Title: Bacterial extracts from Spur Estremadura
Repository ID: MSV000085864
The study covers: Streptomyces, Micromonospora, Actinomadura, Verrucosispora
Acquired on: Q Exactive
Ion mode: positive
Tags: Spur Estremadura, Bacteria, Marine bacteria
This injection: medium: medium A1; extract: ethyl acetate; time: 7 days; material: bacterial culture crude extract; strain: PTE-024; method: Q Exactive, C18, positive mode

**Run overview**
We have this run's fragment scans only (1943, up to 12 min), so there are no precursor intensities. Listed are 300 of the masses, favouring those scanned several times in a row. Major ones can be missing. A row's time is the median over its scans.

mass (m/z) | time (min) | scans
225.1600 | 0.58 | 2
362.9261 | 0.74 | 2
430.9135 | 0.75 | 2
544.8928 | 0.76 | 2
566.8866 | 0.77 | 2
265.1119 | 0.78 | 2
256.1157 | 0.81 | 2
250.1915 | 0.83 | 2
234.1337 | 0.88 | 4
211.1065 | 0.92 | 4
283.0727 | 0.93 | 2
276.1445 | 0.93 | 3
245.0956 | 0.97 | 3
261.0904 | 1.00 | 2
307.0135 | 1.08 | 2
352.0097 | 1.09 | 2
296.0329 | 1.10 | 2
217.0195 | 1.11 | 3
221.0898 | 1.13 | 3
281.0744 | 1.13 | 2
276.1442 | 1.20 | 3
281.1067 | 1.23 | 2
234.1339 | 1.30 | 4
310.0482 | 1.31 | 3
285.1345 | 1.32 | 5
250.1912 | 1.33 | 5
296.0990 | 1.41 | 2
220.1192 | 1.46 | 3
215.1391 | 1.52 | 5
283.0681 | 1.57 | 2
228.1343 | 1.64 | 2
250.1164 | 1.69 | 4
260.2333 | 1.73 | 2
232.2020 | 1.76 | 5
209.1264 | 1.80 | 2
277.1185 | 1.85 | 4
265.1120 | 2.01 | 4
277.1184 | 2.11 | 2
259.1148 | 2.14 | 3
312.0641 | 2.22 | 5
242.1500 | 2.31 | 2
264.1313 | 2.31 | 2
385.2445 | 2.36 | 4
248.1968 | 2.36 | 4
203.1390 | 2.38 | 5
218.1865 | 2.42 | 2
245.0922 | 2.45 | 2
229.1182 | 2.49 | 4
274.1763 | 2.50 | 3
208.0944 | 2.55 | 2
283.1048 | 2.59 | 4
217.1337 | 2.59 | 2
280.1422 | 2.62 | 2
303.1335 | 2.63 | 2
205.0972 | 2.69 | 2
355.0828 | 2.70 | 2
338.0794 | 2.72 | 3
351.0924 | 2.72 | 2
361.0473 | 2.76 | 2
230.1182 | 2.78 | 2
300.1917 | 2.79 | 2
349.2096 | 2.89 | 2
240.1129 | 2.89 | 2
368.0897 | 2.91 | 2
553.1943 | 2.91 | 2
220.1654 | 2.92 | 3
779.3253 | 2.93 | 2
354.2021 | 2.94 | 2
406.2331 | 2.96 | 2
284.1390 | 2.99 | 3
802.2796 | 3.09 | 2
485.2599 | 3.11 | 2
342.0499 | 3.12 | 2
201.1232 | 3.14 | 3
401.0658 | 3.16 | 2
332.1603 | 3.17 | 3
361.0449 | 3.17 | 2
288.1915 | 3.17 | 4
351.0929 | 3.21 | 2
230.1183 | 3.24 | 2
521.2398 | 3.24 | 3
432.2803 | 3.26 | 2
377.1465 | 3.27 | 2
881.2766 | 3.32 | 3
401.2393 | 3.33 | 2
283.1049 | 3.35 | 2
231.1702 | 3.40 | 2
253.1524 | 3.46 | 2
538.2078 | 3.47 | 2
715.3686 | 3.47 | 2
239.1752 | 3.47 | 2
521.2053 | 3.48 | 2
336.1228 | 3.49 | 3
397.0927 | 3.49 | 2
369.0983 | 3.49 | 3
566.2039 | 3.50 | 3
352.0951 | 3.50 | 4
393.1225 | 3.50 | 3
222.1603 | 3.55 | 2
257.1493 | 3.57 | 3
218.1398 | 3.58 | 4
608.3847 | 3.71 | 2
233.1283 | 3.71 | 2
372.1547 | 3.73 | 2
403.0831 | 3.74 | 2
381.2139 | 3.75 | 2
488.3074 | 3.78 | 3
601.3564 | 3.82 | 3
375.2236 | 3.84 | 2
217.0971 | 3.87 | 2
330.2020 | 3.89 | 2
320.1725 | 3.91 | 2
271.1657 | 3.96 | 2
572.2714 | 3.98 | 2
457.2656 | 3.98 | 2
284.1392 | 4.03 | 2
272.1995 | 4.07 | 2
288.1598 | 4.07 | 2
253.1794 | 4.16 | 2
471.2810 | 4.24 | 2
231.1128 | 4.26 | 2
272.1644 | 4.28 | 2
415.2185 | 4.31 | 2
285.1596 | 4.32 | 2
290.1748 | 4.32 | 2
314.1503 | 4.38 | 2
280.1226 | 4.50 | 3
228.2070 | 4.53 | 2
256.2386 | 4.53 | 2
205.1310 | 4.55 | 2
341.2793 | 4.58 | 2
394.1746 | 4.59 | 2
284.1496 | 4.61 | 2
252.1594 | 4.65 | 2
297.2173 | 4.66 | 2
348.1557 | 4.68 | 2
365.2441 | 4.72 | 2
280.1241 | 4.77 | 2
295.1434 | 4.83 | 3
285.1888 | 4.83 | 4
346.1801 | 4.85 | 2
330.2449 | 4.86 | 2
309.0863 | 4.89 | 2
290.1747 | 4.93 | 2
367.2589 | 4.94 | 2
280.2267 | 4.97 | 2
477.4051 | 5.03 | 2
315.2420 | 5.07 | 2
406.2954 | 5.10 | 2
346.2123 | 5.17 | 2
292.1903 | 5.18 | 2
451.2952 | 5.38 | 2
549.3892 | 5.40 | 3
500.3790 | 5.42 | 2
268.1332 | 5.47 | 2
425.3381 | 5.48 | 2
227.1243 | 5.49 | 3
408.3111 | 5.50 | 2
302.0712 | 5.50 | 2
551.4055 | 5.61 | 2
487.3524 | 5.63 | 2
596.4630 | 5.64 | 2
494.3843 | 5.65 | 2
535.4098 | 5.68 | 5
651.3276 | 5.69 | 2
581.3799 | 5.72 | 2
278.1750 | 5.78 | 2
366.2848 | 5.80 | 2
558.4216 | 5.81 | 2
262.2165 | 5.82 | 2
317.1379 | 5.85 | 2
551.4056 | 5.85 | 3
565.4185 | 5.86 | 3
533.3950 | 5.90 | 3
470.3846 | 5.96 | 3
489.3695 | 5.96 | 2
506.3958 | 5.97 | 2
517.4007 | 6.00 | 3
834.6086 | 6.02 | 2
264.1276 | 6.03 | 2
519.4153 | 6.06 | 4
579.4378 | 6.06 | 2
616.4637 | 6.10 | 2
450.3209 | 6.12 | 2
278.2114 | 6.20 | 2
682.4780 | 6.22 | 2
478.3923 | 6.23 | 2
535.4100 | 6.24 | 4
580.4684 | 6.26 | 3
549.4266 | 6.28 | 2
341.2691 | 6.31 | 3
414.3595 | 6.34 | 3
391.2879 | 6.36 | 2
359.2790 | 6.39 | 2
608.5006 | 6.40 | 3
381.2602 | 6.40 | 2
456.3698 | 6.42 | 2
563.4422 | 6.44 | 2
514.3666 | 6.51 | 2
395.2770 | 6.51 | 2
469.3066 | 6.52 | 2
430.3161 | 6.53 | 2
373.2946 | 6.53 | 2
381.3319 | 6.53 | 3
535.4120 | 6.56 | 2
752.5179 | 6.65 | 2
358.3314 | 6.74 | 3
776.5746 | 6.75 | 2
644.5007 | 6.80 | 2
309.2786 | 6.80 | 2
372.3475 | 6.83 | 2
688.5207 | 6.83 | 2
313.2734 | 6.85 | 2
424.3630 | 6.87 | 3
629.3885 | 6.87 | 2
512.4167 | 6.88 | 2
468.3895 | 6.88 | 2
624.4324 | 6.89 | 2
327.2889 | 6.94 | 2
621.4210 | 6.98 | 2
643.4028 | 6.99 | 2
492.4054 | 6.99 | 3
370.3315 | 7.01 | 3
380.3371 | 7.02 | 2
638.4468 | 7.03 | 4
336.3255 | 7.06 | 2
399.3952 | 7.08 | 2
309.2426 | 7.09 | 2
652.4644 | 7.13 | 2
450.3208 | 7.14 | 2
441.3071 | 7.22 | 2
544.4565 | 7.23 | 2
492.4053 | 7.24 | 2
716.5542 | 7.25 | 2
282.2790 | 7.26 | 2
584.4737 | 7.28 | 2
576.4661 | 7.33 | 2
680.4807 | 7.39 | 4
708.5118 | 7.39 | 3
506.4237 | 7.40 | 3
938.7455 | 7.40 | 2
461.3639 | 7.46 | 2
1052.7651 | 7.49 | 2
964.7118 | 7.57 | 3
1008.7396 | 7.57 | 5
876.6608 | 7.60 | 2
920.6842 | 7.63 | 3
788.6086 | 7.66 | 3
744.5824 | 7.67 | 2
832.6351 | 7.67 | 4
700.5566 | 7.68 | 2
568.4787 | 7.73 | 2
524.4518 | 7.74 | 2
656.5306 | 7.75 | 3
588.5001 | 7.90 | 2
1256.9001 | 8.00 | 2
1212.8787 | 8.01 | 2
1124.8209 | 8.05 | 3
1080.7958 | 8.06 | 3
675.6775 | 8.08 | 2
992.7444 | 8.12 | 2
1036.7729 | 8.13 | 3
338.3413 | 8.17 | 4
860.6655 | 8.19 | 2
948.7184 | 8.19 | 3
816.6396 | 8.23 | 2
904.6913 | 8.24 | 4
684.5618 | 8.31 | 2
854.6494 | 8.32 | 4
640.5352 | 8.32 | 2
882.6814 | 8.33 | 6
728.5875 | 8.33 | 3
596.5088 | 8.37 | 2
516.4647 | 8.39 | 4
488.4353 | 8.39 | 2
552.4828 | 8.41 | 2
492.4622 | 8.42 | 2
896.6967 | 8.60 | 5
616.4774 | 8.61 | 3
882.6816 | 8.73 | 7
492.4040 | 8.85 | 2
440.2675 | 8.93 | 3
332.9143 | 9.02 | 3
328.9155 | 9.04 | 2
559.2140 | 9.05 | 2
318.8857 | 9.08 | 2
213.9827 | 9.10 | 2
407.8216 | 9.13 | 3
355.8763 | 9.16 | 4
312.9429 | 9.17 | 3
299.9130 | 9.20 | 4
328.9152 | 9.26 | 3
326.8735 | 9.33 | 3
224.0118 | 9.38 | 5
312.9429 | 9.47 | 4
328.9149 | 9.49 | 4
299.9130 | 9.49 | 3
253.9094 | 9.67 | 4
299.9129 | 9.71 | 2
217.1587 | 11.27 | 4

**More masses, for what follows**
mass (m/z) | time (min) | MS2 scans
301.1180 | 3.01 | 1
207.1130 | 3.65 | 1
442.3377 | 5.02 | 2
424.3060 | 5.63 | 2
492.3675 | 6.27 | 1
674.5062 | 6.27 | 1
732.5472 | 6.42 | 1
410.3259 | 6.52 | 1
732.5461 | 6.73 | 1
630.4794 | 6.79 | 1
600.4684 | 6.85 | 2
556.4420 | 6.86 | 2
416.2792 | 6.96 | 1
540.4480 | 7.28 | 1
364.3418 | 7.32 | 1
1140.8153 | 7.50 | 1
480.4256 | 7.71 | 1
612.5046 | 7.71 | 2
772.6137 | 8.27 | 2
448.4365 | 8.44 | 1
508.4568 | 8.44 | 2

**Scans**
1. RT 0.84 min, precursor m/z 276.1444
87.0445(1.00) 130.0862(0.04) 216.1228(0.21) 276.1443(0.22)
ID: [M+H]+ of C12H21NO6, probably 2-[bis(2-acetyloxyethyl)amino]ethyl acetate, CC(=O)OCCN(CCOC(C)=O)CCOC(C)=O.
Assigned peaks:
276.1443 precursor
216.1228 C10H18NO4+ (piece *CCN(CCOC(C)=O)CCOC(C)=O)
87.0445 C4H7O2+ (piece *CCOC(C)=O)
Structure candidates for C12H21NO6 [M+H]+, most likely first:
2-[bis(2-acetyloxyethyl)amino]ethyl acetate, CC(=O)OCCN(CCOC(C)=O)CCOC(C)=O (0.76)
other (0.24)

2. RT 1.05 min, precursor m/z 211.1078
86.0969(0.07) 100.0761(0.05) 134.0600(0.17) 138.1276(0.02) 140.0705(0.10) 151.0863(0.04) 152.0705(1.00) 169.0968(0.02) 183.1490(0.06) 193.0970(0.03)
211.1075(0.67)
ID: [M+H]+ of C10H14N2O3; best candidate, uncertain: CC(=O)NCc1c(CO)cnc(C)c1O.
Assigned peaks:
211.1075 precursor
152.0705 C8H10NO2+
140.0705 C7H10NO2+
134.0600 C8H8NO+
100.0761 C5H10NO+
86.0969 C5H12N+
Structure candidates for C10H14N2O3 [M+H]+, most likely first:
CC(=O)NCc1c(CO)cnc(C)c1O (0.60)
CC(=O)NCc1c(C)cc(C)n(O)c1=O (0.04)
other (0.36)

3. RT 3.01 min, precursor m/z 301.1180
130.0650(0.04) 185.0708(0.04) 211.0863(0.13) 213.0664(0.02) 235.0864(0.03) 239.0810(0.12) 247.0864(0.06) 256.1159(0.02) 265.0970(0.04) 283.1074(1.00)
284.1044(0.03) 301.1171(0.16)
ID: [M+H]+ of C16H16N2O4; best candidate, uncertain: 3,4,5-trihydroxy-1-(9H-pyrido[3,4-b]indol-1-yl)pentan-1-one, O=C(CC(O)C(O)CO)c1nccc2c1[nH]c1ccccc12.
Assigned peaks:
301.1171 precursor
283.1074 C16H15N2O3+
247.0864 C16H11N2O+
239.0810 C14H11N2O2+
211.0863 C13H11N2O+
185.0708 C11H9N2O+
Structure candidates for C16H16N2O4 [M+H]+, most likely first:
3,4,5-trihydroxy-1-(9H-pyrido[3,4-b]indol-1-yl)pentan-1-one, O=C(CC(O)C(O)CO)c1nccc2c1[nH]c1ccccc12 (0.64)
3,4,5-trihydroxy-2-(9H-pyrido[3,4-b]indol-1-yl)pentanal, O=CC(c1nccc2c1[nH]c1ccccc12)C(O)C(O)CO (0.03)
other (0.33)

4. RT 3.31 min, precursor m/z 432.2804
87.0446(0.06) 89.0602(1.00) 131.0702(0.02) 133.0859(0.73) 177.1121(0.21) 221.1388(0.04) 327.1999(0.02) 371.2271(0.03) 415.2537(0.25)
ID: [M+NH4]+ of C18H38O10, probably Nonaethylene glycol, OCCOCCOCCOCCOCCOCCOCCOCCOCCO.
Assigned peaks:
415.2537 C18H39O10+
177.1121 C8H17O4+ (piece *CCOCCOCCOCCO)
133.0859 C6H13O3+ (piece *CCOCCOCCO)
89.0602 C4H9O2+ (piece *CCOCCO)
87.0446 C4H7O2+
Structure candidates for C18H38O10 [M+NH4]+, most likely first:
Nonaethylene glycol, OCCOCCOCCOCCOCCOCCOCCOCCOCCO (0.88)
other (0.12)

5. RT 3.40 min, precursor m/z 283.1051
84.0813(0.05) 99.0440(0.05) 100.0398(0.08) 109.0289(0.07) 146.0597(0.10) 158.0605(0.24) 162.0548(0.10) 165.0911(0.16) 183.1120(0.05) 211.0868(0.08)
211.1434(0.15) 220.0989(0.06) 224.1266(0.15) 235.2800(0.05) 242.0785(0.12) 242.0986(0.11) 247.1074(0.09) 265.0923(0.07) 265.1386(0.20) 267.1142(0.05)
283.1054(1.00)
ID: Tentatively cyclo(-L-Phe-D-6-Hyp), O=C1C(Cc2ccccc2)N=C(O)C2(O)CCCN12 or a related isomer (C14H16N2O3, [M+Na]+). This ion alone may not settle the call.
Assigned peaks:
283.1054 precursor
247.1074 C13H15N2O3+
242.0785 C12H13NNaO3+
211.0868 C13H11N2O+
165.0911 C10H13O2+
162.0548 C9H8NO2+
158.0605 C10H8NO+
146.0597 C9H8NO+
109.0289 C6H5O2+
100.0398 C4H6NO2+
99.0440 C5H7O2+
84.0813 C5H10N+

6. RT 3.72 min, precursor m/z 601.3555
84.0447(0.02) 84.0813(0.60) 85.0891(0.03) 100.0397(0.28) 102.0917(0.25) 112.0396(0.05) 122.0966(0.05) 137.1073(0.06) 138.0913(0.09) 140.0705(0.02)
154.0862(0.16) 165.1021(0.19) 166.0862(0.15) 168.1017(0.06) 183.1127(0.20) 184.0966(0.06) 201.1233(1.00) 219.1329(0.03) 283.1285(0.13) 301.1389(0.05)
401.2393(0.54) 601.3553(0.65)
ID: deferrioxamine E, C27H48N6O9, [M+H]+, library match (level 2). SMILES O=C1CCC(=O)N(O)CCCCCNC(=O)CCC(=O)N(O)CCCCCNC(=O)CCC(=O)N(O)CCCCCN1.
Assigned peaks:
601.3553 precursor
401.2393 C18H33N4O6+
301.1389 C13H21N2O6+
283.1285 C13H19N2O5+
201.1233 C9H17N2O3+
184.0966 C9H14NO3+
183.1127 C9H15N2O2+
168.1017 C9H14NO2+
166.0862 C9H12NO2+
165.1021 C9H13N2O+
154.0862 C8H12NO2+
140.0705 C7H10NO2+
138.0913 C8H12NO+
137.1073 C8H13N2+
122.0966 C8H12N+
112.0396 C5H6NO2+
102.0917 C5H12NO+
100.0397 C4H6NO2+
84.0813 C5H10N+
84.0447 C4H6NO+

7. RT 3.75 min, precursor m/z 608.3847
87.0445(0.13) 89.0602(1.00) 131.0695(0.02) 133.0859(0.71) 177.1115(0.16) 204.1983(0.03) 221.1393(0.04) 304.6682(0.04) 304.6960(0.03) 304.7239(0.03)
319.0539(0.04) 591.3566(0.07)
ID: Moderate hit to HO-PEG13-OH, OCCOCCOCCOCCOCCOCCOCCOCCOCCOCCOCCOCCOCCO; C26H54O14 as [M+NH4]+. The formula is firmer than the structure.
Assigned peaks:
221.1393 C10H21O5+
177.1115 C8H17O4+
133.0859 C6H13O3+
89.0602 C4H9O2+
87.0445 C4H7O2+

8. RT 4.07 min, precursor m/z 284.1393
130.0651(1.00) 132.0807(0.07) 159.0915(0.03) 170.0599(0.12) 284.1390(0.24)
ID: C16H17N3O2, seen as [M+H]+. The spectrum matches cyclo(L-Trp-L-Pro), O=C1NC(Cc2c[nH]c3ccccc23)C(=O)N2CCCC12 (MSI level 2).
Assigned peaks:
284.1390 precursor
170.0599 C11H8NO+
159.0915 C10H11N2+ tryptophan immonium
132.0807 C9H10N+ (piece *Cc1c[nH]c2ccccc12)
130.0651 C9H8N+ indolylmethyl (quinolinium)

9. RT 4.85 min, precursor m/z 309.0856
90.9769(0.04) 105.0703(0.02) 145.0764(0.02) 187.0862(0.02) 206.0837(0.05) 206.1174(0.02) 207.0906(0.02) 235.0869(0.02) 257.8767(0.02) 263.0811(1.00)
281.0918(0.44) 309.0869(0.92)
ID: [M+H]+ of C17H12N2O4, probably Flazin, O=C(O)c1cc2c([nH]c3ccccc32)c(-c2ccc(CO)o2)n1.
Assigned peaks:
309.0869 precursor
281.0918 C16H13N2O3+
263.0811 C16H11N2O2+
Structure candidates for C17H12N2O4 [M+H]+, most likely first:
Flazin, O=C(O)c1cc2c([nH]c3ccccc32)c(-c2ccc(CO)o2)n1 (0.76)
other (0.24)

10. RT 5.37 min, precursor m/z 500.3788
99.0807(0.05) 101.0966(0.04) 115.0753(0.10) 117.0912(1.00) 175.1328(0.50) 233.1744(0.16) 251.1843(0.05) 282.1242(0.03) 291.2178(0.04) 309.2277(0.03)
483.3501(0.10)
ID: [M+NH4]+ of C24H50O9, probably PPG (8), CC(O)COC(C)COC(C)COC(C)COC(C)COC(C)COC(C)COC(C)CO. Likely class: Organooxygen compounds.
Assigned peaks:
251.1843 C12H27O5+
233.1744 C12H25O4+
175.1328 C9H19O3+
117.0912 C6H13O2+
115.0753 C6H11O2+
99.0807 C6H11O+
Structure candidates for C24H50O9 [M+NH4]+, most likely first:
PPG (8), CC(O)COC(C)COC(C)COC(C)COC(C)COC(C)COC(C)COC(C)CO (0.77)
OCCCOCCCOCCCOCCCOCCCOCCCOCCCOCCCO (0.05)
CC(O)COC(C)COC(C)COC(C)COCC(C)OCC(C)OCC(C)OCC(C)O (0.04)
other (0.14)

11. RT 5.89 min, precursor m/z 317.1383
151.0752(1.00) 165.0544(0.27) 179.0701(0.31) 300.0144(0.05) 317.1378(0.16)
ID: Neutral formula C18H20O5 ([M+H]+); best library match 1,2-bis(3,4-dimethoxyphenyl)ethanone, SMILES COc1ccc(CC(=O)c2ccc(OC)c(OC)c2)cc1OC. Stereochemistry is not determined.
Assigned peaks:
317.1378 precursor
179.0701 C10H11O3+
165.0544 C9H9O3+ (piece *C(=O)c1ccc(OC)c(OC)c1)
151.0752 C9H11O2+ (piece *Cc1ccc(OC)c(OC)c1)

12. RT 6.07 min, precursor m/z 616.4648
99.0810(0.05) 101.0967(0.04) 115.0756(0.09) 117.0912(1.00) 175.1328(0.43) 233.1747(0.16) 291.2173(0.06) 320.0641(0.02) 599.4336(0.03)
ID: [M+NH4]+ of C30H62O11: PPG (10), CC(O)COC(C)COC(C)COC(C)COC(C)COC(C)COC(C)COC(C)COC(C)COC(C)CO, or an isomer much like it.
Assigned peaks:
291.2173 C15H31O5+
233.1747 C12H25O4+
175.1328 C9H19O3+
117.0912 C6H13O2+
115.0756 C6H11O2+
99.0810 C6H11O+
Structure candidates for C30H62O11 [M+NH4]+, most likely first:
PPG (10), CC(O)COC(C)COC(C)COC(C)COC(C)COC(C)COC(C)COC(C)COC(C)COC(C)CO (0.48)
CC(O)COC(C)COC(C)COC(C)COC(C)COCC(C)OCC(C)OCC(C)OCC(C)OCC(C)O (0.10)
other (0.42)

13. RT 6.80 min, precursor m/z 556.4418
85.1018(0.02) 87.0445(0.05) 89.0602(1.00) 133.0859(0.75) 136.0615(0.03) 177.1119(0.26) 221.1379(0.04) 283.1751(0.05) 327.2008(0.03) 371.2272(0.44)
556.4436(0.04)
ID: [M+NH4]+ of C28H58O9; probably Octaethylene glycol monododecyl ether, CCCCCCCCCCCCOCCOCCOCCOCCOCCOCCOCCOCCO or a near isomer.
Assigned peaks:
556.4436 precursor
371.2272 C16H35O9+
283.1751 C12H27O7+
177.1119 C8H17O4+
133.0859 C6H13O3+
89.0602 C4H9O2+
87.0445 C4H7O2+

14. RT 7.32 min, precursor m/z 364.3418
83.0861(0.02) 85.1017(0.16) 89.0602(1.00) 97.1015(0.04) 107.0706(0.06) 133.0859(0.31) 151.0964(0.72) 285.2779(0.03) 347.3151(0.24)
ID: Tentatively 2-[2-(2-tetradecoxyethoxy)ethoxy]ethanol, CCCCCCCCCCCCCCOCCOCCOCCO or a related isomer (C20H42O4, [M+NH4]+). Likely class: Organooxygen compounds.
Assigned peaks:
347.3151 C20H43O4+
151.0964 C6H15O4+
107.0706 C4H11O3+
85.1017 C6H13+

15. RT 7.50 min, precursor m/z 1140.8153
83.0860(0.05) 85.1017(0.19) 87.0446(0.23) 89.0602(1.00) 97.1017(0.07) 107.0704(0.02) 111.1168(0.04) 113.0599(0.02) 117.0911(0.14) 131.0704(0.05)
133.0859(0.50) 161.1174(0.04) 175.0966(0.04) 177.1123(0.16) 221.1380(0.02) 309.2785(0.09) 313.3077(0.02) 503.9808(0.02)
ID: Tentatively Polyethylene glycol cetyl ether, CCCCCCCCCCCCCCCCOCCOCCOCCOCCOCCOCCOCCOCCOCCOCCOCCOCCOCCOCCOCCOCCOCCOCCOCCOCCO or a related isomer (C56H114O21, [M+NH4]+).
Assigned peaks:
309.2785 C20H37O2+
177.1123 C8H17O4+
133.0859 C6H13O3+
131.0704 C6H11O3+
117.0911 C6H13O2+
97.1017 C7H13+
89.0602 C4H9O2+
87.0446 C4H7O2+
85.1017 C6H13+
83.0860 C6H11+
Structure candidates for C56H114O21 [M+NH4]+, most likely first:
Polyethylene glycol cetyl ether, CCCCCCCCCCCCCCCCOCCOCCOCCOCCOCCOCCOCCOCCOCCOCCOCCOCCOCCOCCOCCOCCOCCOCCOCCOCCO (0.37)
other (0.63)

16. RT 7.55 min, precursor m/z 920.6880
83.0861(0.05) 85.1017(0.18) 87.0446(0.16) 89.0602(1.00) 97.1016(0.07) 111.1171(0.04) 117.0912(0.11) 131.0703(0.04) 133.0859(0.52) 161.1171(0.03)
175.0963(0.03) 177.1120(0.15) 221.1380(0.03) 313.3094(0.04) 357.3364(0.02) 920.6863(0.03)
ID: Tentatively CCCCCCCCCCCCCCCCOCCOCCOCCOCCOCCOCCOCCOCCOCCOCCOCCOCCOCCOCCOCCO or a related isomer (C46H94O16, [M+NH4]+).
Assigned peaks:
920.6863 precursor
313.3094 C20H41O2+
177.1120 C8H17O4+
133.0859 C6H13O3+
131.0703 C6H11O3+
117.0912 C6H13O2+
111.1171 C8H15+
97.1016 C7H13+
89.0602 C4H9O2+
87.0446 C4H7O2+
85.1017 C6H13+
83.0861 C6H11+
Structure candidates for C46H94O16 [M+NH4]+, most likely first:
CCCCCCCCCCCCCCCCOCCOCCOCCOCCOCCOCCOCCOCCOCCOCCOCCOCCOCCOCCOCCO (0.37)
other (0.63)

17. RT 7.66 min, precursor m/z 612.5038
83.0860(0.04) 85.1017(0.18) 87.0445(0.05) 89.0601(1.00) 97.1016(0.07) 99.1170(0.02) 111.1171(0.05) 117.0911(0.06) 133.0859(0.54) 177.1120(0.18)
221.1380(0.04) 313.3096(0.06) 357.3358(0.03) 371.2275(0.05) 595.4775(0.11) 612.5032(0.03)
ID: Tentatively CCCCCCCCCCCCCCCCOCCOCCOCCOCCOCCOCCOCCOCCO or a related isomer (C32H66O9, [M+NH4]+).
Assigned peaks:
612.5032 precursor
595.4775 C32H67O9+
371.2275 C16H35O9+
313.3096 C20H41O2+
117.0911 C6H13O2+
111.1171 C8H15+
97.1016 C7H13+
87.0445 C4H7O2+
85.1017 C6H13+
83.0860 C6H11+

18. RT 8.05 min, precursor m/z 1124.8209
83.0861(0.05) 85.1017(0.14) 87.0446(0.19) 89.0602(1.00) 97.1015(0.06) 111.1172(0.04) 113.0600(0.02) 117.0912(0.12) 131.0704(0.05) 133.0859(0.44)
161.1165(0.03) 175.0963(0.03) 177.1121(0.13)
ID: Tentatively CCCCCCCCCCCCCCCCCCOCCOCCOCCOCCOCCOCCOCCOCCOCCOCCOCCOCCOCCOCCOCCOCCOCCOCCOCCO or a related isomer (C56H114O20, [M+NH4]+).
Assigned peaks:
177.1121 C8H17O4+
133.0859 C6H13O3+
131.0704 C6H11O3+
117.0912 C6H13O2+
111.1172 C8H15+
97.1015 C7H13+
89.0602 C4H9O2+
87.0446 C4H7O2+
85.1017 C6H13+
83.0861 C6H11+
Structure candidates for C56H114O20 [M+NH4]+, most likely first:
CCCCCCCCCCCCCCCCCCOCCOCCOCCOCCOCCOCCOCCOCCOCCOCCOCCOCCOCCOCCOCCOCCOCCOCCOCCO (0.41)
other (0.59)

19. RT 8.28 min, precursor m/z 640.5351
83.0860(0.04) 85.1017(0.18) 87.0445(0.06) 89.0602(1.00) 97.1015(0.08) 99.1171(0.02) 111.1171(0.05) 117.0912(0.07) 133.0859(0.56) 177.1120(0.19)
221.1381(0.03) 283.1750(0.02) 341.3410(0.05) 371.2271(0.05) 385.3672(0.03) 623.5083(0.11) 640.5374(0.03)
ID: Tentatively CCCCCCCCCCCCCCCCCCOCCOCCOCCOCCOCCOCCOCCOCCO or a related isomer (C34H70O9, [M+NH4]+).
Assigned peaks:
640.5374 precursor
623.5083 C34H71O9+
371.2271 C16H35O9+
341.3410 C22H45O2+
117.0912 C6H13O2+
111.1171 C8H15+
97.1015 C7H13+
87.0445 C4H7O2+
85.1017 C6H13+
83.0860 C6H11+

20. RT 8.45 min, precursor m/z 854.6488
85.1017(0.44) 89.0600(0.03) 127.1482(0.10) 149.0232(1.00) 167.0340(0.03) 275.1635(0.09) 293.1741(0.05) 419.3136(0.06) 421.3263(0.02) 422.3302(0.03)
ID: Tentatively Diisononyl phthalate, CC(C)CCCCCCOC(=O)c1ccccc1C(=O)OCCCCCCC(C)C or a related isomer (C26H42O4, [2M+NH4]+). This ion alone may not settle the call.
Assigned peaks:
419.3136 C26H43O4+
293.1741 C17H25O4+
275.1635 C17H23O3+
149.0232 C8H5O3+
127.1482 C9H19+
85.1017 C6H13+

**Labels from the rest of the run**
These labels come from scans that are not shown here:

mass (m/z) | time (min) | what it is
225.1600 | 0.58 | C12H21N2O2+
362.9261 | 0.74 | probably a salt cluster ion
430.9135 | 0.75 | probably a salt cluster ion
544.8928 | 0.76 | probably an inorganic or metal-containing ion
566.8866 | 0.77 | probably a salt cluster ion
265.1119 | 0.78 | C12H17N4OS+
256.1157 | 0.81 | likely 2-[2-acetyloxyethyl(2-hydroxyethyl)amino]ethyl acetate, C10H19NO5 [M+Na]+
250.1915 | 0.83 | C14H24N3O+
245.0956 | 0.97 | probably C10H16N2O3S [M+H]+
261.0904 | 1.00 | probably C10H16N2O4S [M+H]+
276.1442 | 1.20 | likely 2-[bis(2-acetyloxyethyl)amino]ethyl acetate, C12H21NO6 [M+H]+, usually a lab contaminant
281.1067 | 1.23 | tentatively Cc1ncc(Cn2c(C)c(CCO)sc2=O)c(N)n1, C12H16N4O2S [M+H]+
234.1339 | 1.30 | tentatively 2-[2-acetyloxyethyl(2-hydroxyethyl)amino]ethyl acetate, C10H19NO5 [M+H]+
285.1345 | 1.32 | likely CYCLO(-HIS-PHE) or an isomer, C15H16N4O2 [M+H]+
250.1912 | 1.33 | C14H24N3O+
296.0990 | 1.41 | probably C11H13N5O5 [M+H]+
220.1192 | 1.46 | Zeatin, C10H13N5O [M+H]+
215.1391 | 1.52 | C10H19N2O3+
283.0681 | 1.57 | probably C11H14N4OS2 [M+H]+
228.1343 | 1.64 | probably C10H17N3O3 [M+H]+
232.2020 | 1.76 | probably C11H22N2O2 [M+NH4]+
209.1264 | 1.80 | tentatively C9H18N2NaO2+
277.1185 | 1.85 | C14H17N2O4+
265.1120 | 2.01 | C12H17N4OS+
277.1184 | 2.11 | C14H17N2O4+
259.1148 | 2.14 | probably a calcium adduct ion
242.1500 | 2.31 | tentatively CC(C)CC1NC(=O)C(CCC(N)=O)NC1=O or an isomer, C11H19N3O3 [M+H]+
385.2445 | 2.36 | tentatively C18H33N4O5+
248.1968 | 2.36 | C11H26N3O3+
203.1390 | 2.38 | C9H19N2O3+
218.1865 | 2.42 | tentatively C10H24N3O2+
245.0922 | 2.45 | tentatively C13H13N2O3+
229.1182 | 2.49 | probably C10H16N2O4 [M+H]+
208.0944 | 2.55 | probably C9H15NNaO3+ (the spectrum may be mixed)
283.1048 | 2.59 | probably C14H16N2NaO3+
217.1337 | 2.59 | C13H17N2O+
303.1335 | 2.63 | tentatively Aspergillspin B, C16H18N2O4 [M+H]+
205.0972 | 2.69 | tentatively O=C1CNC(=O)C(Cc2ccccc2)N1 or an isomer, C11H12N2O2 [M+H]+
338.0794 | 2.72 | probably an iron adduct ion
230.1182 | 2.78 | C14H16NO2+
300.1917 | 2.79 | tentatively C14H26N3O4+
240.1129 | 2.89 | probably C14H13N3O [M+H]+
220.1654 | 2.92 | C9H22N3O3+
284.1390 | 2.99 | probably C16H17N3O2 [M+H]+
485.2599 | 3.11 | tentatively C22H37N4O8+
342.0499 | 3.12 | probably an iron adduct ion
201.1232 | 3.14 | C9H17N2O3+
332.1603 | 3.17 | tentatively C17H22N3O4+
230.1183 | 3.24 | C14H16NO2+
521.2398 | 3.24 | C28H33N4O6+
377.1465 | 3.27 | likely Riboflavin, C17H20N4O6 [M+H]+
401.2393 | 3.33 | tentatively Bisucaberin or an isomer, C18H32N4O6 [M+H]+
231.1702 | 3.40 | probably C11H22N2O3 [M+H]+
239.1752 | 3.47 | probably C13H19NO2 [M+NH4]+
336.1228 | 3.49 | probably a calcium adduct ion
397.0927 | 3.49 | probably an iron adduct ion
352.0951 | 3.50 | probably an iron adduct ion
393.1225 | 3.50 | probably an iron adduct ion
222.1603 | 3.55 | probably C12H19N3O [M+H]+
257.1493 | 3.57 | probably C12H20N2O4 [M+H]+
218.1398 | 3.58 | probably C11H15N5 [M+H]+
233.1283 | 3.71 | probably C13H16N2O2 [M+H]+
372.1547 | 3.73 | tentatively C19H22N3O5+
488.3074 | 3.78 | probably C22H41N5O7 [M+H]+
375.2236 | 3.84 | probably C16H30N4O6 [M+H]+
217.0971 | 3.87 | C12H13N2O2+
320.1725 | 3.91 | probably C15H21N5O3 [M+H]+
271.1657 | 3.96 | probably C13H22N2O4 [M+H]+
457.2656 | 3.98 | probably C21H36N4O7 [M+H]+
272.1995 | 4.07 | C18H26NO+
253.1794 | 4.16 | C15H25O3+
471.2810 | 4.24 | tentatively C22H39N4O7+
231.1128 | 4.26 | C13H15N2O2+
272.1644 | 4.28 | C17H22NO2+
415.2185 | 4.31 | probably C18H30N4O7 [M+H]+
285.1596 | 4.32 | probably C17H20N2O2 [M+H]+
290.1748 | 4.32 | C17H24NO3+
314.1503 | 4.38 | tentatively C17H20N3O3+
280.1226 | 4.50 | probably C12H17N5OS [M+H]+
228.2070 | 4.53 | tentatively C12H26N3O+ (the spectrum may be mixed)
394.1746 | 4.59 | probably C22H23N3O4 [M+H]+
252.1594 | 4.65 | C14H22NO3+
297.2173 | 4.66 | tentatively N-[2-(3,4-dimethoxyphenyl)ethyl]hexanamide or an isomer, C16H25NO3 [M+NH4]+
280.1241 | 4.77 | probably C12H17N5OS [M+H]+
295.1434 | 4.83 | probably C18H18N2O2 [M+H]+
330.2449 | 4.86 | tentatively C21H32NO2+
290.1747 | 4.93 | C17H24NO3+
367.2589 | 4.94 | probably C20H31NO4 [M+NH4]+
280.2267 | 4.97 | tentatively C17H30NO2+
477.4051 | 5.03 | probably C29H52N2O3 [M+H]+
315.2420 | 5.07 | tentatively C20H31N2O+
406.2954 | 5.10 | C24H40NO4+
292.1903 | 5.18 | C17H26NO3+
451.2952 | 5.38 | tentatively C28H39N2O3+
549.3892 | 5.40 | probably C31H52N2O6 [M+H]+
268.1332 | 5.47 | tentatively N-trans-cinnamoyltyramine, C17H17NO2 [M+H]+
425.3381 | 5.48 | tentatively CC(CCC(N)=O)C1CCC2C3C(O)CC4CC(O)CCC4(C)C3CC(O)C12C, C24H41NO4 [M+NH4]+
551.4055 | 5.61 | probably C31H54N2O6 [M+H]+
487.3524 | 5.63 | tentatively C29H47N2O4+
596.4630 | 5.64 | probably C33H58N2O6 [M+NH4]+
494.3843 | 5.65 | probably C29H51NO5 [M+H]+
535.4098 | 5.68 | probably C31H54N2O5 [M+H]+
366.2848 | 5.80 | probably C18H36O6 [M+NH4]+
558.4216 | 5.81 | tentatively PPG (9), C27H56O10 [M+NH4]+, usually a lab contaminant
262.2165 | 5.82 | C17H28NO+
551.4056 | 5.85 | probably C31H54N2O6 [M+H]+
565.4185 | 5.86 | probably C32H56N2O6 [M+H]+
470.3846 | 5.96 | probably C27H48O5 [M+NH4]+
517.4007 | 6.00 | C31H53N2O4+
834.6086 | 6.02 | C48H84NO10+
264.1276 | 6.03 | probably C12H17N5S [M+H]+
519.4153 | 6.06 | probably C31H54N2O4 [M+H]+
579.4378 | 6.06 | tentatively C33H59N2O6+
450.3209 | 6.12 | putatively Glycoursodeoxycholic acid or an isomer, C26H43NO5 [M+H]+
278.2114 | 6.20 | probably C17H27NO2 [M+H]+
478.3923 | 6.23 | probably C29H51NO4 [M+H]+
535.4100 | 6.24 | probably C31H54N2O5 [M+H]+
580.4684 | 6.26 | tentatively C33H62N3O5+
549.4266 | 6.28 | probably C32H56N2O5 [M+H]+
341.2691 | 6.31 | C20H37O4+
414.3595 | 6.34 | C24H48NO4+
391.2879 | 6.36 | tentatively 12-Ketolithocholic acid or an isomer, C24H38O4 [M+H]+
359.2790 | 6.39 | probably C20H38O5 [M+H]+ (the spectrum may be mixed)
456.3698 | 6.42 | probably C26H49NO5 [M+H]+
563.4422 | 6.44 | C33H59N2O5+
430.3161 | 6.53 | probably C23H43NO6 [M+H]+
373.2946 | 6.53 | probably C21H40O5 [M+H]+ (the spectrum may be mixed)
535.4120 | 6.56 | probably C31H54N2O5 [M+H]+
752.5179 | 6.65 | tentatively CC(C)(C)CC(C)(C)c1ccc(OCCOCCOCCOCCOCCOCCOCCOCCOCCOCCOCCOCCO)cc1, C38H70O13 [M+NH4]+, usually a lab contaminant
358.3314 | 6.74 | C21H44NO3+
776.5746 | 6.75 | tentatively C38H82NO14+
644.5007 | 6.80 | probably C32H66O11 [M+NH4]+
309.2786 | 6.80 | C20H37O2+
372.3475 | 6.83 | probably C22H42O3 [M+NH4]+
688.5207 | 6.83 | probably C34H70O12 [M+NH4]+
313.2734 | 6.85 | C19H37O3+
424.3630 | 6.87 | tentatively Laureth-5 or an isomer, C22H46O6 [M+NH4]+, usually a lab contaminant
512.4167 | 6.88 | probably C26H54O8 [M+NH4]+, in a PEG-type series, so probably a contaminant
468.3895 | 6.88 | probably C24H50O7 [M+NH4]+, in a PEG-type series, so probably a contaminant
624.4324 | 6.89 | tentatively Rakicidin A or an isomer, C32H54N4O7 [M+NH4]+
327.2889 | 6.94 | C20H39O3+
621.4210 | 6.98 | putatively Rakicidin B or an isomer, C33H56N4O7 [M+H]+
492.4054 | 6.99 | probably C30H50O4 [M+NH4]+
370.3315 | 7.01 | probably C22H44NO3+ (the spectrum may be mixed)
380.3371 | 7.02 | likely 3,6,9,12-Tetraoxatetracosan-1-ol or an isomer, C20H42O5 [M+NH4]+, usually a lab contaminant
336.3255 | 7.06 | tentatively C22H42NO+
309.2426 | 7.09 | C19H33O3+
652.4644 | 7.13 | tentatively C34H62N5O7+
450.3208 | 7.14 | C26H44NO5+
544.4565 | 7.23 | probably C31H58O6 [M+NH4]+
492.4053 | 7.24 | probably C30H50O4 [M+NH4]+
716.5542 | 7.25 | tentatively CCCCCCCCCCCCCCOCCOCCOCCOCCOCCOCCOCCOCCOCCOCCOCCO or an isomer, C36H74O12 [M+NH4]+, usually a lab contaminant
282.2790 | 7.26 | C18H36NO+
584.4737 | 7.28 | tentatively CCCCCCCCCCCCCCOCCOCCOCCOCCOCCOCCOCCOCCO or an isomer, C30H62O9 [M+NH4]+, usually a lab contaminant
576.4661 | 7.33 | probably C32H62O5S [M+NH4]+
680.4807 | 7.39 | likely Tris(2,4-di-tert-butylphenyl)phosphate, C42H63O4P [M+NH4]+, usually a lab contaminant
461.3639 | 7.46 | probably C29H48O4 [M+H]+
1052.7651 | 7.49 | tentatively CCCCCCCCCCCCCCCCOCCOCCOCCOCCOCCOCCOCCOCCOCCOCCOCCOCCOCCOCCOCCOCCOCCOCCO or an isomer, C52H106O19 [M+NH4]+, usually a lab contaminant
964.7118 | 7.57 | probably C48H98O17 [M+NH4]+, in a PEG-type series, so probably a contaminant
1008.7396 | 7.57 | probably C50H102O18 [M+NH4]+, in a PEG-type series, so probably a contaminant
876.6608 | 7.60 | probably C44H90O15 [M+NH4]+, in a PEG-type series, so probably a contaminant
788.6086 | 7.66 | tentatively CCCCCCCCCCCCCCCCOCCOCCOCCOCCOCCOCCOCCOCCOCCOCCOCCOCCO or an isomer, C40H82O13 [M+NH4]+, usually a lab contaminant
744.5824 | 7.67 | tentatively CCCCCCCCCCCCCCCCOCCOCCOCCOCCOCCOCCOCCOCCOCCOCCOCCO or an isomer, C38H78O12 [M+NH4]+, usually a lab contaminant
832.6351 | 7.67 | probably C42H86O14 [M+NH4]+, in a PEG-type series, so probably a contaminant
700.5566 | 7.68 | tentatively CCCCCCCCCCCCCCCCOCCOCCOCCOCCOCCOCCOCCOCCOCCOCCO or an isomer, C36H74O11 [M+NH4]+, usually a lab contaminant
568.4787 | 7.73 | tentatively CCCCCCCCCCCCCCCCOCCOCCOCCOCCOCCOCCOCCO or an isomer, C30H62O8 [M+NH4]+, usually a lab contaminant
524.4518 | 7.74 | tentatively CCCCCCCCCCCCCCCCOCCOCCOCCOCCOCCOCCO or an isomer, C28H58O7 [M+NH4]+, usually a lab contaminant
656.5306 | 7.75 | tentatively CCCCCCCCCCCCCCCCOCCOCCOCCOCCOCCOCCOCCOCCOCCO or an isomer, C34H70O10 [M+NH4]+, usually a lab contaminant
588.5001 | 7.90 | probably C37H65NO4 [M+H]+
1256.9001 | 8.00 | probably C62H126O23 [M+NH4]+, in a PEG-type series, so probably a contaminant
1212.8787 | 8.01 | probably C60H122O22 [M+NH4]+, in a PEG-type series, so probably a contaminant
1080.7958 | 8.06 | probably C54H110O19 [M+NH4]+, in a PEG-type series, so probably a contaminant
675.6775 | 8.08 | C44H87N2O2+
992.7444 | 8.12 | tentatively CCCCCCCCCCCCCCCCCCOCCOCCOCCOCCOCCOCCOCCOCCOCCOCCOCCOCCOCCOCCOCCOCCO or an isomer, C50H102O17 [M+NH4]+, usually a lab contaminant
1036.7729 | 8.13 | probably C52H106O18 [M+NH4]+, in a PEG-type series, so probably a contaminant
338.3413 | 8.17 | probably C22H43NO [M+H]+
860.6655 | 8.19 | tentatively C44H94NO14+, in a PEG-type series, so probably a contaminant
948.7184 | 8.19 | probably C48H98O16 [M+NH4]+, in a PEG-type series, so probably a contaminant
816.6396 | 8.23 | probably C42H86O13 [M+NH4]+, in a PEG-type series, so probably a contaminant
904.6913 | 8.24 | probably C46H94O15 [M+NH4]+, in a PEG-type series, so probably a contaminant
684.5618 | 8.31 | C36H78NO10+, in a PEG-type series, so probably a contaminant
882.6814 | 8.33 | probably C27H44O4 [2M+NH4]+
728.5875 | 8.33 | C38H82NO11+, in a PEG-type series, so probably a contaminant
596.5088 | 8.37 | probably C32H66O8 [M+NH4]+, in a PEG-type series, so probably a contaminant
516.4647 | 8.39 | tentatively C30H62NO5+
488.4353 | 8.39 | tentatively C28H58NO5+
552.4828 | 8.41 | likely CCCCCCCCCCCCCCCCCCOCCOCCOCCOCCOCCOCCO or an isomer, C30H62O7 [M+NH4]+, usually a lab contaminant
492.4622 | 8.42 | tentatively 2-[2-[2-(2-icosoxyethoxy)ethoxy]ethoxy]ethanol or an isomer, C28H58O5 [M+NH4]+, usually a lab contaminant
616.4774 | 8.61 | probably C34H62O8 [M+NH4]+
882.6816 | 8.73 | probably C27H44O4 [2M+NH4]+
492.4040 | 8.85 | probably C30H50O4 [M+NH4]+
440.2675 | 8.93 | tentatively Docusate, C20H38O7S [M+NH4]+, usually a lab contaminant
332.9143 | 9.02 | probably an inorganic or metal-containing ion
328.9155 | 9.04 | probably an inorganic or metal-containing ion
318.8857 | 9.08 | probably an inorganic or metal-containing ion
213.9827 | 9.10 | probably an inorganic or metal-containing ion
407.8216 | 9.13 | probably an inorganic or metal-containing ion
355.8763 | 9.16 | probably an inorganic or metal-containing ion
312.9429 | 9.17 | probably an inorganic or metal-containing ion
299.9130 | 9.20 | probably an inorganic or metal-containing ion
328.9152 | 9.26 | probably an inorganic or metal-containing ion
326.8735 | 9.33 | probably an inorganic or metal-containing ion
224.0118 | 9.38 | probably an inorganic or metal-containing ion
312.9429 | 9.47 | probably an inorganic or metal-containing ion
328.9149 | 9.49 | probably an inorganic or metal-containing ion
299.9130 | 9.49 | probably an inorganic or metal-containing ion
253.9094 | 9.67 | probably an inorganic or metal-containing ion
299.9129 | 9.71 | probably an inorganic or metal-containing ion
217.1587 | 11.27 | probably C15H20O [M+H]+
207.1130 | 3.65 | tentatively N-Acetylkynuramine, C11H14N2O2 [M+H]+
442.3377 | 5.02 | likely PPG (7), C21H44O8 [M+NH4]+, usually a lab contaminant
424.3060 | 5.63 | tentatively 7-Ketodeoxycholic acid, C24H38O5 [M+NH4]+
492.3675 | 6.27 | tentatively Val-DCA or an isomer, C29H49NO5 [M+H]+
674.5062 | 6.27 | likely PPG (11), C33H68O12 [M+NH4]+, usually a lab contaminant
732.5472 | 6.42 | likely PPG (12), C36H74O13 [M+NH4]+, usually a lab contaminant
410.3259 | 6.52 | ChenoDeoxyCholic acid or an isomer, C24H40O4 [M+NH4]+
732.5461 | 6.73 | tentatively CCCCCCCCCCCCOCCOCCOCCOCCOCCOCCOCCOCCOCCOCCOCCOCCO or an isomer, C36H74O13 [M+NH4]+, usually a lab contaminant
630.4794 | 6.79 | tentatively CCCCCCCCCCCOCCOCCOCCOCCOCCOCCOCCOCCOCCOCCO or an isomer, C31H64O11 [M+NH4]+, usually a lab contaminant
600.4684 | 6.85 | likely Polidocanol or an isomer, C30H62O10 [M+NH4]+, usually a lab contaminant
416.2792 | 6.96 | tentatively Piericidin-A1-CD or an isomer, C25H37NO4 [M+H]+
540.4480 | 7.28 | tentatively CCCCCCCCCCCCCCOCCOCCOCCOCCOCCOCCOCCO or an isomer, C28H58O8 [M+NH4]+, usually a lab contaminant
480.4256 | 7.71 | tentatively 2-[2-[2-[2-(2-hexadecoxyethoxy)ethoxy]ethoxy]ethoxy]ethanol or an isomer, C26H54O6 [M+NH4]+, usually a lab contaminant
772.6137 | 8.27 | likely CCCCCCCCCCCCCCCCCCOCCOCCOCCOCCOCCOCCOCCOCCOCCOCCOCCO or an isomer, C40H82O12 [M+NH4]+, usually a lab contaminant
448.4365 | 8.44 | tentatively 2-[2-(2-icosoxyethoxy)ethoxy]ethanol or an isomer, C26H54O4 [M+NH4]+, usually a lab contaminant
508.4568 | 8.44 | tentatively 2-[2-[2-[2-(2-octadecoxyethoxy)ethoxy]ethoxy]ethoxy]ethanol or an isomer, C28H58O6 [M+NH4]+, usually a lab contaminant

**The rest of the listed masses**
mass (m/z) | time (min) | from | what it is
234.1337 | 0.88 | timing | probably [M+H]+ of the molecule that gives 256.1157 (C10H19NO5)
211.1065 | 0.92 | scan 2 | tentatively CC(=O)NCc1c(CO)cnc(C)c1O, C10H14N2O3 [M+H]+
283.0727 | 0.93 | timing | probably [M+Na]+ of the molecule that gives 261.0904 (C10H16N2O4S)
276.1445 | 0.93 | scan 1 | likely 2-[bis(2-acetyloxyethyl)amino]ethyl acetate, C12H21NO6 [M+H]+, usually a lab contaminant
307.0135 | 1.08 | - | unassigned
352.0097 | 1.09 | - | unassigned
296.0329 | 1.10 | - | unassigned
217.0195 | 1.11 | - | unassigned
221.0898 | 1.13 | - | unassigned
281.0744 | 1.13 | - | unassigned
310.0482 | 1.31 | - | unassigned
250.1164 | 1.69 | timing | probably [M+Na]+ of the molecule that gives 228.1343 (C10H17N3O3)
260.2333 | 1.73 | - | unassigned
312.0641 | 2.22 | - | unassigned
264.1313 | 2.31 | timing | probably [M+Na]+ of the molecule that gives 242.1500 (tentatively CC(C)CC1NC(=O)C(CCC(N)=O)NC1=O or an isomer)
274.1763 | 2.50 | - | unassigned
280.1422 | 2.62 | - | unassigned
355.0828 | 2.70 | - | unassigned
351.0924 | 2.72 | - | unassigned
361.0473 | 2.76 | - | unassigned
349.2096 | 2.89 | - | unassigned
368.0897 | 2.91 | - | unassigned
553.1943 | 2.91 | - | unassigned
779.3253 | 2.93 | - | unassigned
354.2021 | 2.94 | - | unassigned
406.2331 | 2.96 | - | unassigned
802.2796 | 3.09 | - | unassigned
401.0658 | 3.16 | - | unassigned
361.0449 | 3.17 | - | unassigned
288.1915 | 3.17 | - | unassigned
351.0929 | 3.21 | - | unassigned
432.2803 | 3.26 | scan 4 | likely Nonaethylene glycol, C18H38O10 [M+NH4]+, usually a lab contaminant
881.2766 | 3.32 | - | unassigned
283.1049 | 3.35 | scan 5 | tentatively cyclo(-L-Phe-D-6-Hyp) or an isomer, C14H16N2O3 [M+Na]+
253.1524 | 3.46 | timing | probably [M+Na]+ of the molecule that gives 231.1702 (C11H22N2O3)
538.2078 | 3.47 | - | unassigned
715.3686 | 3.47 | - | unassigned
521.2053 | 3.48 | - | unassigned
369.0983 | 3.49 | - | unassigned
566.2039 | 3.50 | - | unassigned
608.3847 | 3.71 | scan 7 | tentatively HO-PEG13-OH or an isomer, C26H54O14 [M+NH4]+, usually a lab contaminant
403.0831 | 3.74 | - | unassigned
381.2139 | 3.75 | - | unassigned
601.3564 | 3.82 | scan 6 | putatively deferrioxamine E, C27H48N6O9 [M+H]+
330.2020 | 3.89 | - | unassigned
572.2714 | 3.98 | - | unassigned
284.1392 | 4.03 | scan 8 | putatively cyclo(L-Trp-L-Pro), C16H17N3O2 [M+H]+
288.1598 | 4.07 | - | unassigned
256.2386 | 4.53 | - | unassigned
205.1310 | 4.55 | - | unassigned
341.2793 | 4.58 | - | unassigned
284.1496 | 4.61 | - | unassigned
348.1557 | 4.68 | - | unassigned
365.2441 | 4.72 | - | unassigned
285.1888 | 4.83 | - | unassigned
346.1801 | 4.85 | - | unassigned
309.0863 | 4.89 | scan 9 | likely Flazin, C17H12N2O4 [M+H]+
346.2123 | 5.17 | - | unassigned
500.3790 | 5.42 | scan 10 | likely PPG (8), C24H50O9 [M+NH4]+, usually a lab contaminant
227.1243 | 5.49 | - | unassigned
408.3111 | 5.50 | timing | probably [M+H]+ of the molecule that gives 425.3381 (C24H41NO4)
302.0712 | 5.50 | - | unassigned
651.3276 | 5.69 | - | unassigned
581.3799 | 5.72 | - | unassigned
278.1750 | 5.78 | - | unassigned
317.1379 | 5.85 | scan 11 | putatively 1,2-bis(3,4-dimethoxyphenyl)ethanone, C18H20O5 [M+H]+
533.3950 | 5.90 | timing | probably [M+H-H2O]+ of the molecule that gives 551.4056 (C31H54N2O6)
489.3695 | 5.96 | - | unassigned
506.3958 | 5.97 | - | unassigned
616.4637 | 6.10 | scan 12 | PPG (10) or an isomer, C30H62O11 [M+NH4]+, usually a lab contaminant
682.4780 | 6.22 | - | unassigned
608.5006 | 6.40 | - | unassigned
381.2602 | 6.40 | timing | probably [M+Na]+ of the molecule that gives 359.2790 (C20H38O5)
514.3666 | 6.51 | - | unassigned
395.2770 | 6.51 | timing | probably [M+Na]+ of the molecule that gives 373.2946 (C21H40O5)
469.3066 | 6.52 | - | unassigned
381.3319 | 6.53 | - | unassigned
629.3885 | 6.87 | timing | probably [M+Na]+ of the molecule that gives 624.4324 (tentatively Rakicidin A or an isomer)
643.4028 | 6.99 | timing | probably [M+Na]+ of the molecule that gives 621.4210 (putatively Rakicidin B or an isomer)
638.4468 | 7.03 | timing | probably [M+NH4]+ of the molecule that gives 621.4210 (putatively Rakicidin B or an isomer)
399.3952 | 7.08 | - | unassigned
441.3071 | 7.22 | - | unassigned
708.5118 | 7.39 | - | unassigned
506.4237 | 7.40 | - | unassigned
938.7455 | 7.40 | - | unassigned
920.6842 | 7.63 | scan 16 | tentatively CCCCCCCCCCCCCCCCOCCOCCOCCOCCOCCOCCOCCOCCOCCOCCOCCOCCOCCOCCOCCO or an isomer, C46H94O16 [M+NH4]+, usually a lab contaminant
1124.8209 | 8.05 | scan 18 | tentatively CCCCCCCCCCCCCCCCCCOCCOCCOCCOCCOCCOCCOCCOCCOCCOCCOCCOCCOCCOCCOCCOCCOCCOCCOCCO or an isomer, C56H114O20 [M+NH4]+, usually a lab contaminant
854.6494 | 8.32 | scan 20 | tentatively Diisononyl phthalate or an isomer, C26H42O4 [2M+NH4]+, usually a lab contaminant
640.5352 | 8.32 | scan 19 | tentatively CCCCCCCCCCCCCCCCCCOCCOCCOCCOCCOCCOCCOCCOCCO or an isomer, C34H70O9 [M+NH4]+, usually a lab contaminant
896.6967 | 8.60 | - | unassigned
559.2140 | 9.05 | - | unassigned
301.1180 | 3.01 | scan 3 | tentatively 3,4,5-trihydroxy-1-(9H-pyrido[3,4-b]indol-1-yl)pentan-1-one, C16H16N2O4 [M+H]+
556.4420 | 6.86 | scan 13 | likely Octaethylene glycol monododecyl ether or an isomer, C28H58O9 [M+NH4]+, usually a lab contaminant
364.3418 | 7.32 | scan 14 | tentatively 2-[2-(2-tetradecoxyethoxy)ethoxy]ethanol or an isomer, C20H42O4 [M+NH4]+, usually a lab contaminant
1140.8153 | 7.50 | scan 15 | tentatively Polyethylene glycol cetyl ether or an isomer, C56H114O21 [M+NH4]+, usually a lab contaminant
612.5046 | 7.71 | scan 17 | tentatively CCCCCCCCCCCCCCCCOCCOCCOCCOCCOCCOCCOCCOCCO or an isomer, C32H66O9 [M+NH4]+, usually a lab contaminant

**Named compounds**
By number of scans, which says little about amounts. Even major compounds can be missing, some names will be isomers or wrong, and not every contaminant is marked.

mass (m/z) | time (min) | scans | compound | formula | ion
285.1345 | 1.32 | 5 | likely CYCLO(-HIS-PHE) or an isomer | C15H16N4O2 | [M+H]+
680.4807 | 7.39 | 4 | likely Tris(2,4-di-tert-butylphenyl)phosphate, usually a lab contaminant | C42H63O4P | [M+NH4]+
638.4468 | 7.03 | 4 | putatively Rakicidin B or an isomer | C33H56N4O7 | probably [M+NH4]+
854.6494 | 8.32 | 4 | tentatively Diisononyl phthalate or an isomer, usually a lab contaminant | C26H42O4 | [2M+NH4]+
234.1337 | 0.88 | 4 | likely 2-[2-acetyloxyethyl(2-hydroxyethyl)amino]ethyl acetate | C10H19NO5 | probably [M+H]+
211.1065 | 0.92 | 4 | tentatively CC(=O)NCc1c(CO)cnc(C)c1O | C10H14N2O3 | [M+H]+
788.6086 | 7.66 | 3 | tentatively CCCCCCCCCCCCCCCCOCCOCCOCCOCCOCCOCCOCCOCCOCCOCCOCCOCCO or an isomer, usually a lab contaminant | C40H82O13 | [M+NH4]+
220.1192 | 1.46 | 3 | Zeatin | C10H13N5O | [M+H]+
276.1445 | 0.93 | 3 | likely 2-[bis(2-acetyloxyethyl)amino]ethyl acetate, usually a lab contaminant | C12H21NO6 | [M+H]+
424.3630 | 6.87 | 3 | tentatively Laureth-5 or an isomer, usually a lab contaminant | C22H46O6 | [M+NH4]+
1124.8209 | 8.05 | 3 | tentatively CCCCCCCCCCCCCCCCCCOCCOCCOCCOCCOCCOCCOCCOCCOCCOCCOCCOCCOCCOCCOCCOCCOCCOCCOCCO or an isomer, usually a lab contaminant | C56H114O20 | [M+NH4]+
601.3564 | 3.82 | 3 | putatively deferrioxamine E | C27H48N6O9 | [M+H]+
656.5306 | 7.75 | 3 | tentatively CCCCCCCCCCCCCCCCOCCOCCOCCOCCOCCOCCOCCOCCOCCO or an isomer, usually a lab contaminant | C34H70O10 | [M+NH4]+
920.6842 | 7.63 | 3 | tentatively CCCCCCCCCCCCCCCCOCCOCCOCCOCCOCCOCCOCCOCCOCCOCCOCCOCCOCCOCCOCCO or an isomer, usually a lab contaminant | C46H94O16 | [M+NH4]+
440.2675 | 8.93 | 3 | tentatively Docusate, usually a lab contaminant | C20H38O7S | [M+NH4]+
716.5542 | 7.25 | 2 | tentatively CCCCCCCCCCCCCCOCCOCCOCCOCCOCCOCCOCCOCCOCCOCCOCCO or an isomer, usually a lab contaminant | C36H74O12 | [M+NH4]+
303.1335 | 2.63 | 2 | tentatively Aspergillspin B | C16H18N2O4 | [M+H]+
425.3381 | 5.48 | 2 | tentatively CC(CCC(N)=O)C1CCC2C3C(O)CC4CC(O)CCC4(C)C3CC(O)C12C | C24H41NO4 | [M+NH4]+
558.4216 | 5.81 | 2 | tentatively PPG (9), usually a lab contaminant | C27H56O10 | [M+NH4]+
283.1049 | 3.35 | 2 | tentatively cyclo(-L-Phe-D-6-Hyp) or an isomer | C14H16N2O3 | [M+Na]+
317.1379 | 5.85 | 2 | putatively 1,2-bis(3,4-dimethoxyphenyl)ethanone | C18H20O5 | [M+H]+
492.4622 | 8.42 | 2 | tentatively 2-[2-[2-(2-icosoxyethoxy)ethoxy]ethoxy]ethanol or an isomer, usually a lab contaminant | C28H58O5 | [M+NH4]+
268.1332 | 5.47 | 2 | tentatively N-trans-cinnamoyltyramine | C17H17NO2 | [M+H]+
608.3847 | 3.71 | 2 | tentatively HO-PEG13-OH or an isomer, usually a lab contaminant | C26H54O14 | [M+NH4]+
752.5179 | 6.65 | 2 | tentatively CC(C)(C)CC(C)(C)c1ccc(OCCOCCOCCOCCOCCOCCOCCOCCOCCOCCOCCOCCO)cc1, usually a lab contaminant | C38H70O13 | [M+NH4]+
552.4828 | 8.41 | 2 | likely CCCCCCCCCCCCCCCCCCOCCOCCOCCOCCOCCOCCO or an isomer, usually a lab contaminant | C30H62O7 | [M+NH4]+
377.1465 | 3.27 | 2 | likely Riboflavin | C17H20N4O6 | [M+H]+
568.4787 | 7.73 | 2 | tentatively CCCCCCCCCCCCCCCCOCCOCCOCCOCCOCCOCCOCCO or an isomer, usually a lab contaminant | C30H62O8 | [M+NH4]+
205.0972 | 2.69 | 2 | tentatively O=C1CNC(=O)C(Cc2ccccc2)N1 or an isomer | C11H12N2O2 | [M+H]+
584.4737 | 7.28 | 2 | tentatively CCCCCCCCCCCCCCOCCOCCOCCOCCOCCOCCOCCOCCO or an isomer, usually a lab contaminant | C30H62O9 | [M+NH4]+
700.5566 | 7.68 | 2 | tentatively CCCCCCCCCCCCCCCCOCCOCCOCCOCCOCCOCCOCCOCCOCCOCCO or an isomer, usually a lab contaminant | C36H74O11 | [M+NH4]+
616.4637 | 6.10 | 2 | PPG (10) or an isomer, usually a lab contaminant | C30H62O11 | [M+NH4]+
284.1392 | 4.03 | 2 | putatively cyclo(L-Trp-L-Pro) | C16H17N3O2 | [M+H]+
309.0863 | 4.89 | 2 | likely Flazin | C17H12N2O4 | [M+H]+
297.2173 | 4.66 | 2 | tentatively N-[2-(3,4-dimethoxyphenyl)ethyl]hexanamide or an isomer | C16H25NO3 | [M+NH4]+
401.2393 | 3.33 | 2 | tentatively Bisucaberin or an isomer | C18H32N4O6 | [M+H]+
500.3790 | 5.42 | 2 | likely PPG (8), usually a lab contaminant | C24H50O9 | [M+NH4]+
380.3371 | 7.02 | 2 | likely 3,6,9,12-Tetraoxatetracosan-1-ol or an isomer, usually a lab contaminant | C20H42O5 | [M+NH4]+
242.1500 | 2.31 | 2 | tentatively CC(C)CC1NC(=O)C(CCC(N)=O)NC1=O or an isomer | C11H19N3O3 | [M+H]+
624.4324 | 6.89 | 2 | tentatively Rakicidin A or an isomer | C32H54N4O7 | [M+NH4]+
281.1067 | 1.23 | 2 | tentatively Cc1ncc(Cn2c(C)c(CCO)sc2=O)c(N)n1 | C12H16N4O2S | [M+H]+
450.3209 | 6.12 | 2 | putatively Glycoursodeoxycholic acid or an isomer | C26H43NO5 | [M+H]+
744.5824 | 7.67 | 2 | tentatively CCCCCCCCCCCCCCCCOCCOCCOCCOCCOCCOCCOCCOCCOCCOCCOCCO or an isomer, usually a lab contaminant | C38H78O12 | [M+NH4]+
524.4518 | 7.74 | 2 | tentatively CCCCCCCCCCCCCCCCOCCOCCOCCOCCOCCOCCO or an isomer, usually a lab contaminant | C28H58O7 | [M+NH4]+
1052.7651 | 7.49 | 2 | tentatively CCCCCCCCCCCCCCCCOCCOCCOCCOCCOCCOCCOCCOCCOCCOCCOCCOCCOCCOCCOCCOCCOCCOCCO or an isomer, usually a lab contaminant | C52H106O19 | [M+NH4]+
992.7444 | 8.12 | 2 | tentatively CCCCCCCCCCCCCCCCCCOCCOCCOCCOCCOCCOCCOCCOCCOCCOCCOCCOCCOCCOCCOCCOCCO or an isomer, usually a lab contaminant | C50H102O17 | [M+NH4]+
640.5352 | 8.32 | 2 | tentatively CCCCCCCCCCCCCCCCCCOCCOCCOCCOCCOCCOCCOCCOCCO or an isomer, usually a lab contaminant | C34H70O9 | [M+NH4]+
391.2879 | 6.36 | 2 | tentatively 12-Ketolithocholic acid or an isomer | C24H38O4 | [M+H]+
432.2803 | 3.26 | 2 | likely Nonaethylene glycol, usually a lab contaminant | C18H38O10 | [M+NH4]+
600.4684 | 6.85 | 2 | likely Polidocanol or an isomer, usually a lab contaminant | C30H62O10 | [M+NH4]+
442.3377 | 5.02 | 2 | likely PPG (7), usually a lab contaminant | C21H44O8 | [M+NH4]+
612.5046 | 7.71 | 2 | tentatively CCCCCCCCCCCCCCCCOCCOCCOCCOCCOCCOCCOCCOCCO or an isomer, usually a lab contaminant | C32H66O9 | [M+NH4]+
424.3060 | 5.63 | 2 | tentatively 7-Ketodeoxycholic acid | C24H38O5 | [M+NH4]+
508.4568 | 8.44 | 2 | tentatively 2-[2-[2-[2-(2-octadecoxyethoxy)ethoxy]ethoxy]ethoxy]ethanol or an isomer, usually a lab contaminant | C28H58O6 | [M+NH4]+
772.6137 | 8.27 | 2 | likely CCCCCCCCCCCCCCCCCCOCCOCCOCCOCCOCCOCCOCCOCCOCCOCCOCCO or an isomer, usually a lab contaminant | C40H82O12 | [M+NH4]+
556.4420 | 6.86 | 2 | likely Octaethylene glycol monododecyl ether or an isomer, usually a lab contaminant | C28H58O9 | [M+NH4]+
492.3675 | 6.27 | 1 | tentatively Val-DCA or an isomer | C29H49NO5 | [M+H]+
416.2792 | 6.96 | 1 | tentatively Piericidin-A1-CD or an isomer | C25H37NO4 | [M+H]+
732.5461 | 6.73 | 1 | tentatively CCCCCCCCCCCCOCCOCCOCCOCCOCCOCCOCCOCCOCCOCCOCCOCCO or an isomer, usually a lab contaminant | C36H74O13 | [M+NH4]+
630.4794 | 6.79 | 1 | tentatively CCCCCCCCCCCOCCOCCOCCOCCOCCOCCOCCOCCOCCOCCO or an isomer, usually a lab contaminant | C31H64O11 | [M+NH4]+
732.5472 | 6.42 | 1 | likely PPG (12), usually a lab contaminant | C36H74O13 | [M+NH4]+
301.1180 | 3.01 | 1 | tentatively 3,4,5-trihydroxy-1-(9H-pyrido[3,4-b]indol-1-yl)pentan-1-one | C16H16N2O4 | [M+H]+
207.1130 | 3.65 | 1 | tentatively N-Acetylkynuramine | C11H14N2O2 | [M+H]+
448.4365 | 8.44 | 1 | tentatively 2-[2-(2-icosoxyethoxy)ethoxy]ethanol or an isomer, usually a lab contaminant | C26H54O4 | [M+NH4]+
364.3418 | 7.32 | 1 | tentatively 2-[2-(2-tetradecoxyethoxy)ethoxy]ethanol or an isomer, usually a lab contaminant | C20H42O4 | [M+NH4]+
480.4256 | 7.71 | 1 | tentatively 2-[2-[2-[2-(2-hexadecoxyethoxy)ethoxy]ethoxy]ethoxy]ethanol or an isomer, usually a lab contaminant | C26H54O6 | [M+NH4]+
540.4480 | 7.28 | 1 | tentatively CCCCCCCCCCCCCCOCCOCCOCCOCCOCCOCCOCCO or an isomer, usually a lab contaminant | C28H58O8 | [M+NH4]+
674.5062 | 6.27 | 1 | likely PPG (11), usually a lab contaminant | C33H68O12 | [M+NH4]+
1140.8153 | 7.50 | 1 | tentatively Polyethylene glycol cetyl ether or an isomer, usually a lab contaminant | C56H114O21 | [M+NH4]+
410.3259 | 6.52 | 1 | ChenoDeoxyCholic acid or an isomer | C24H40O4 | [M+NH4]+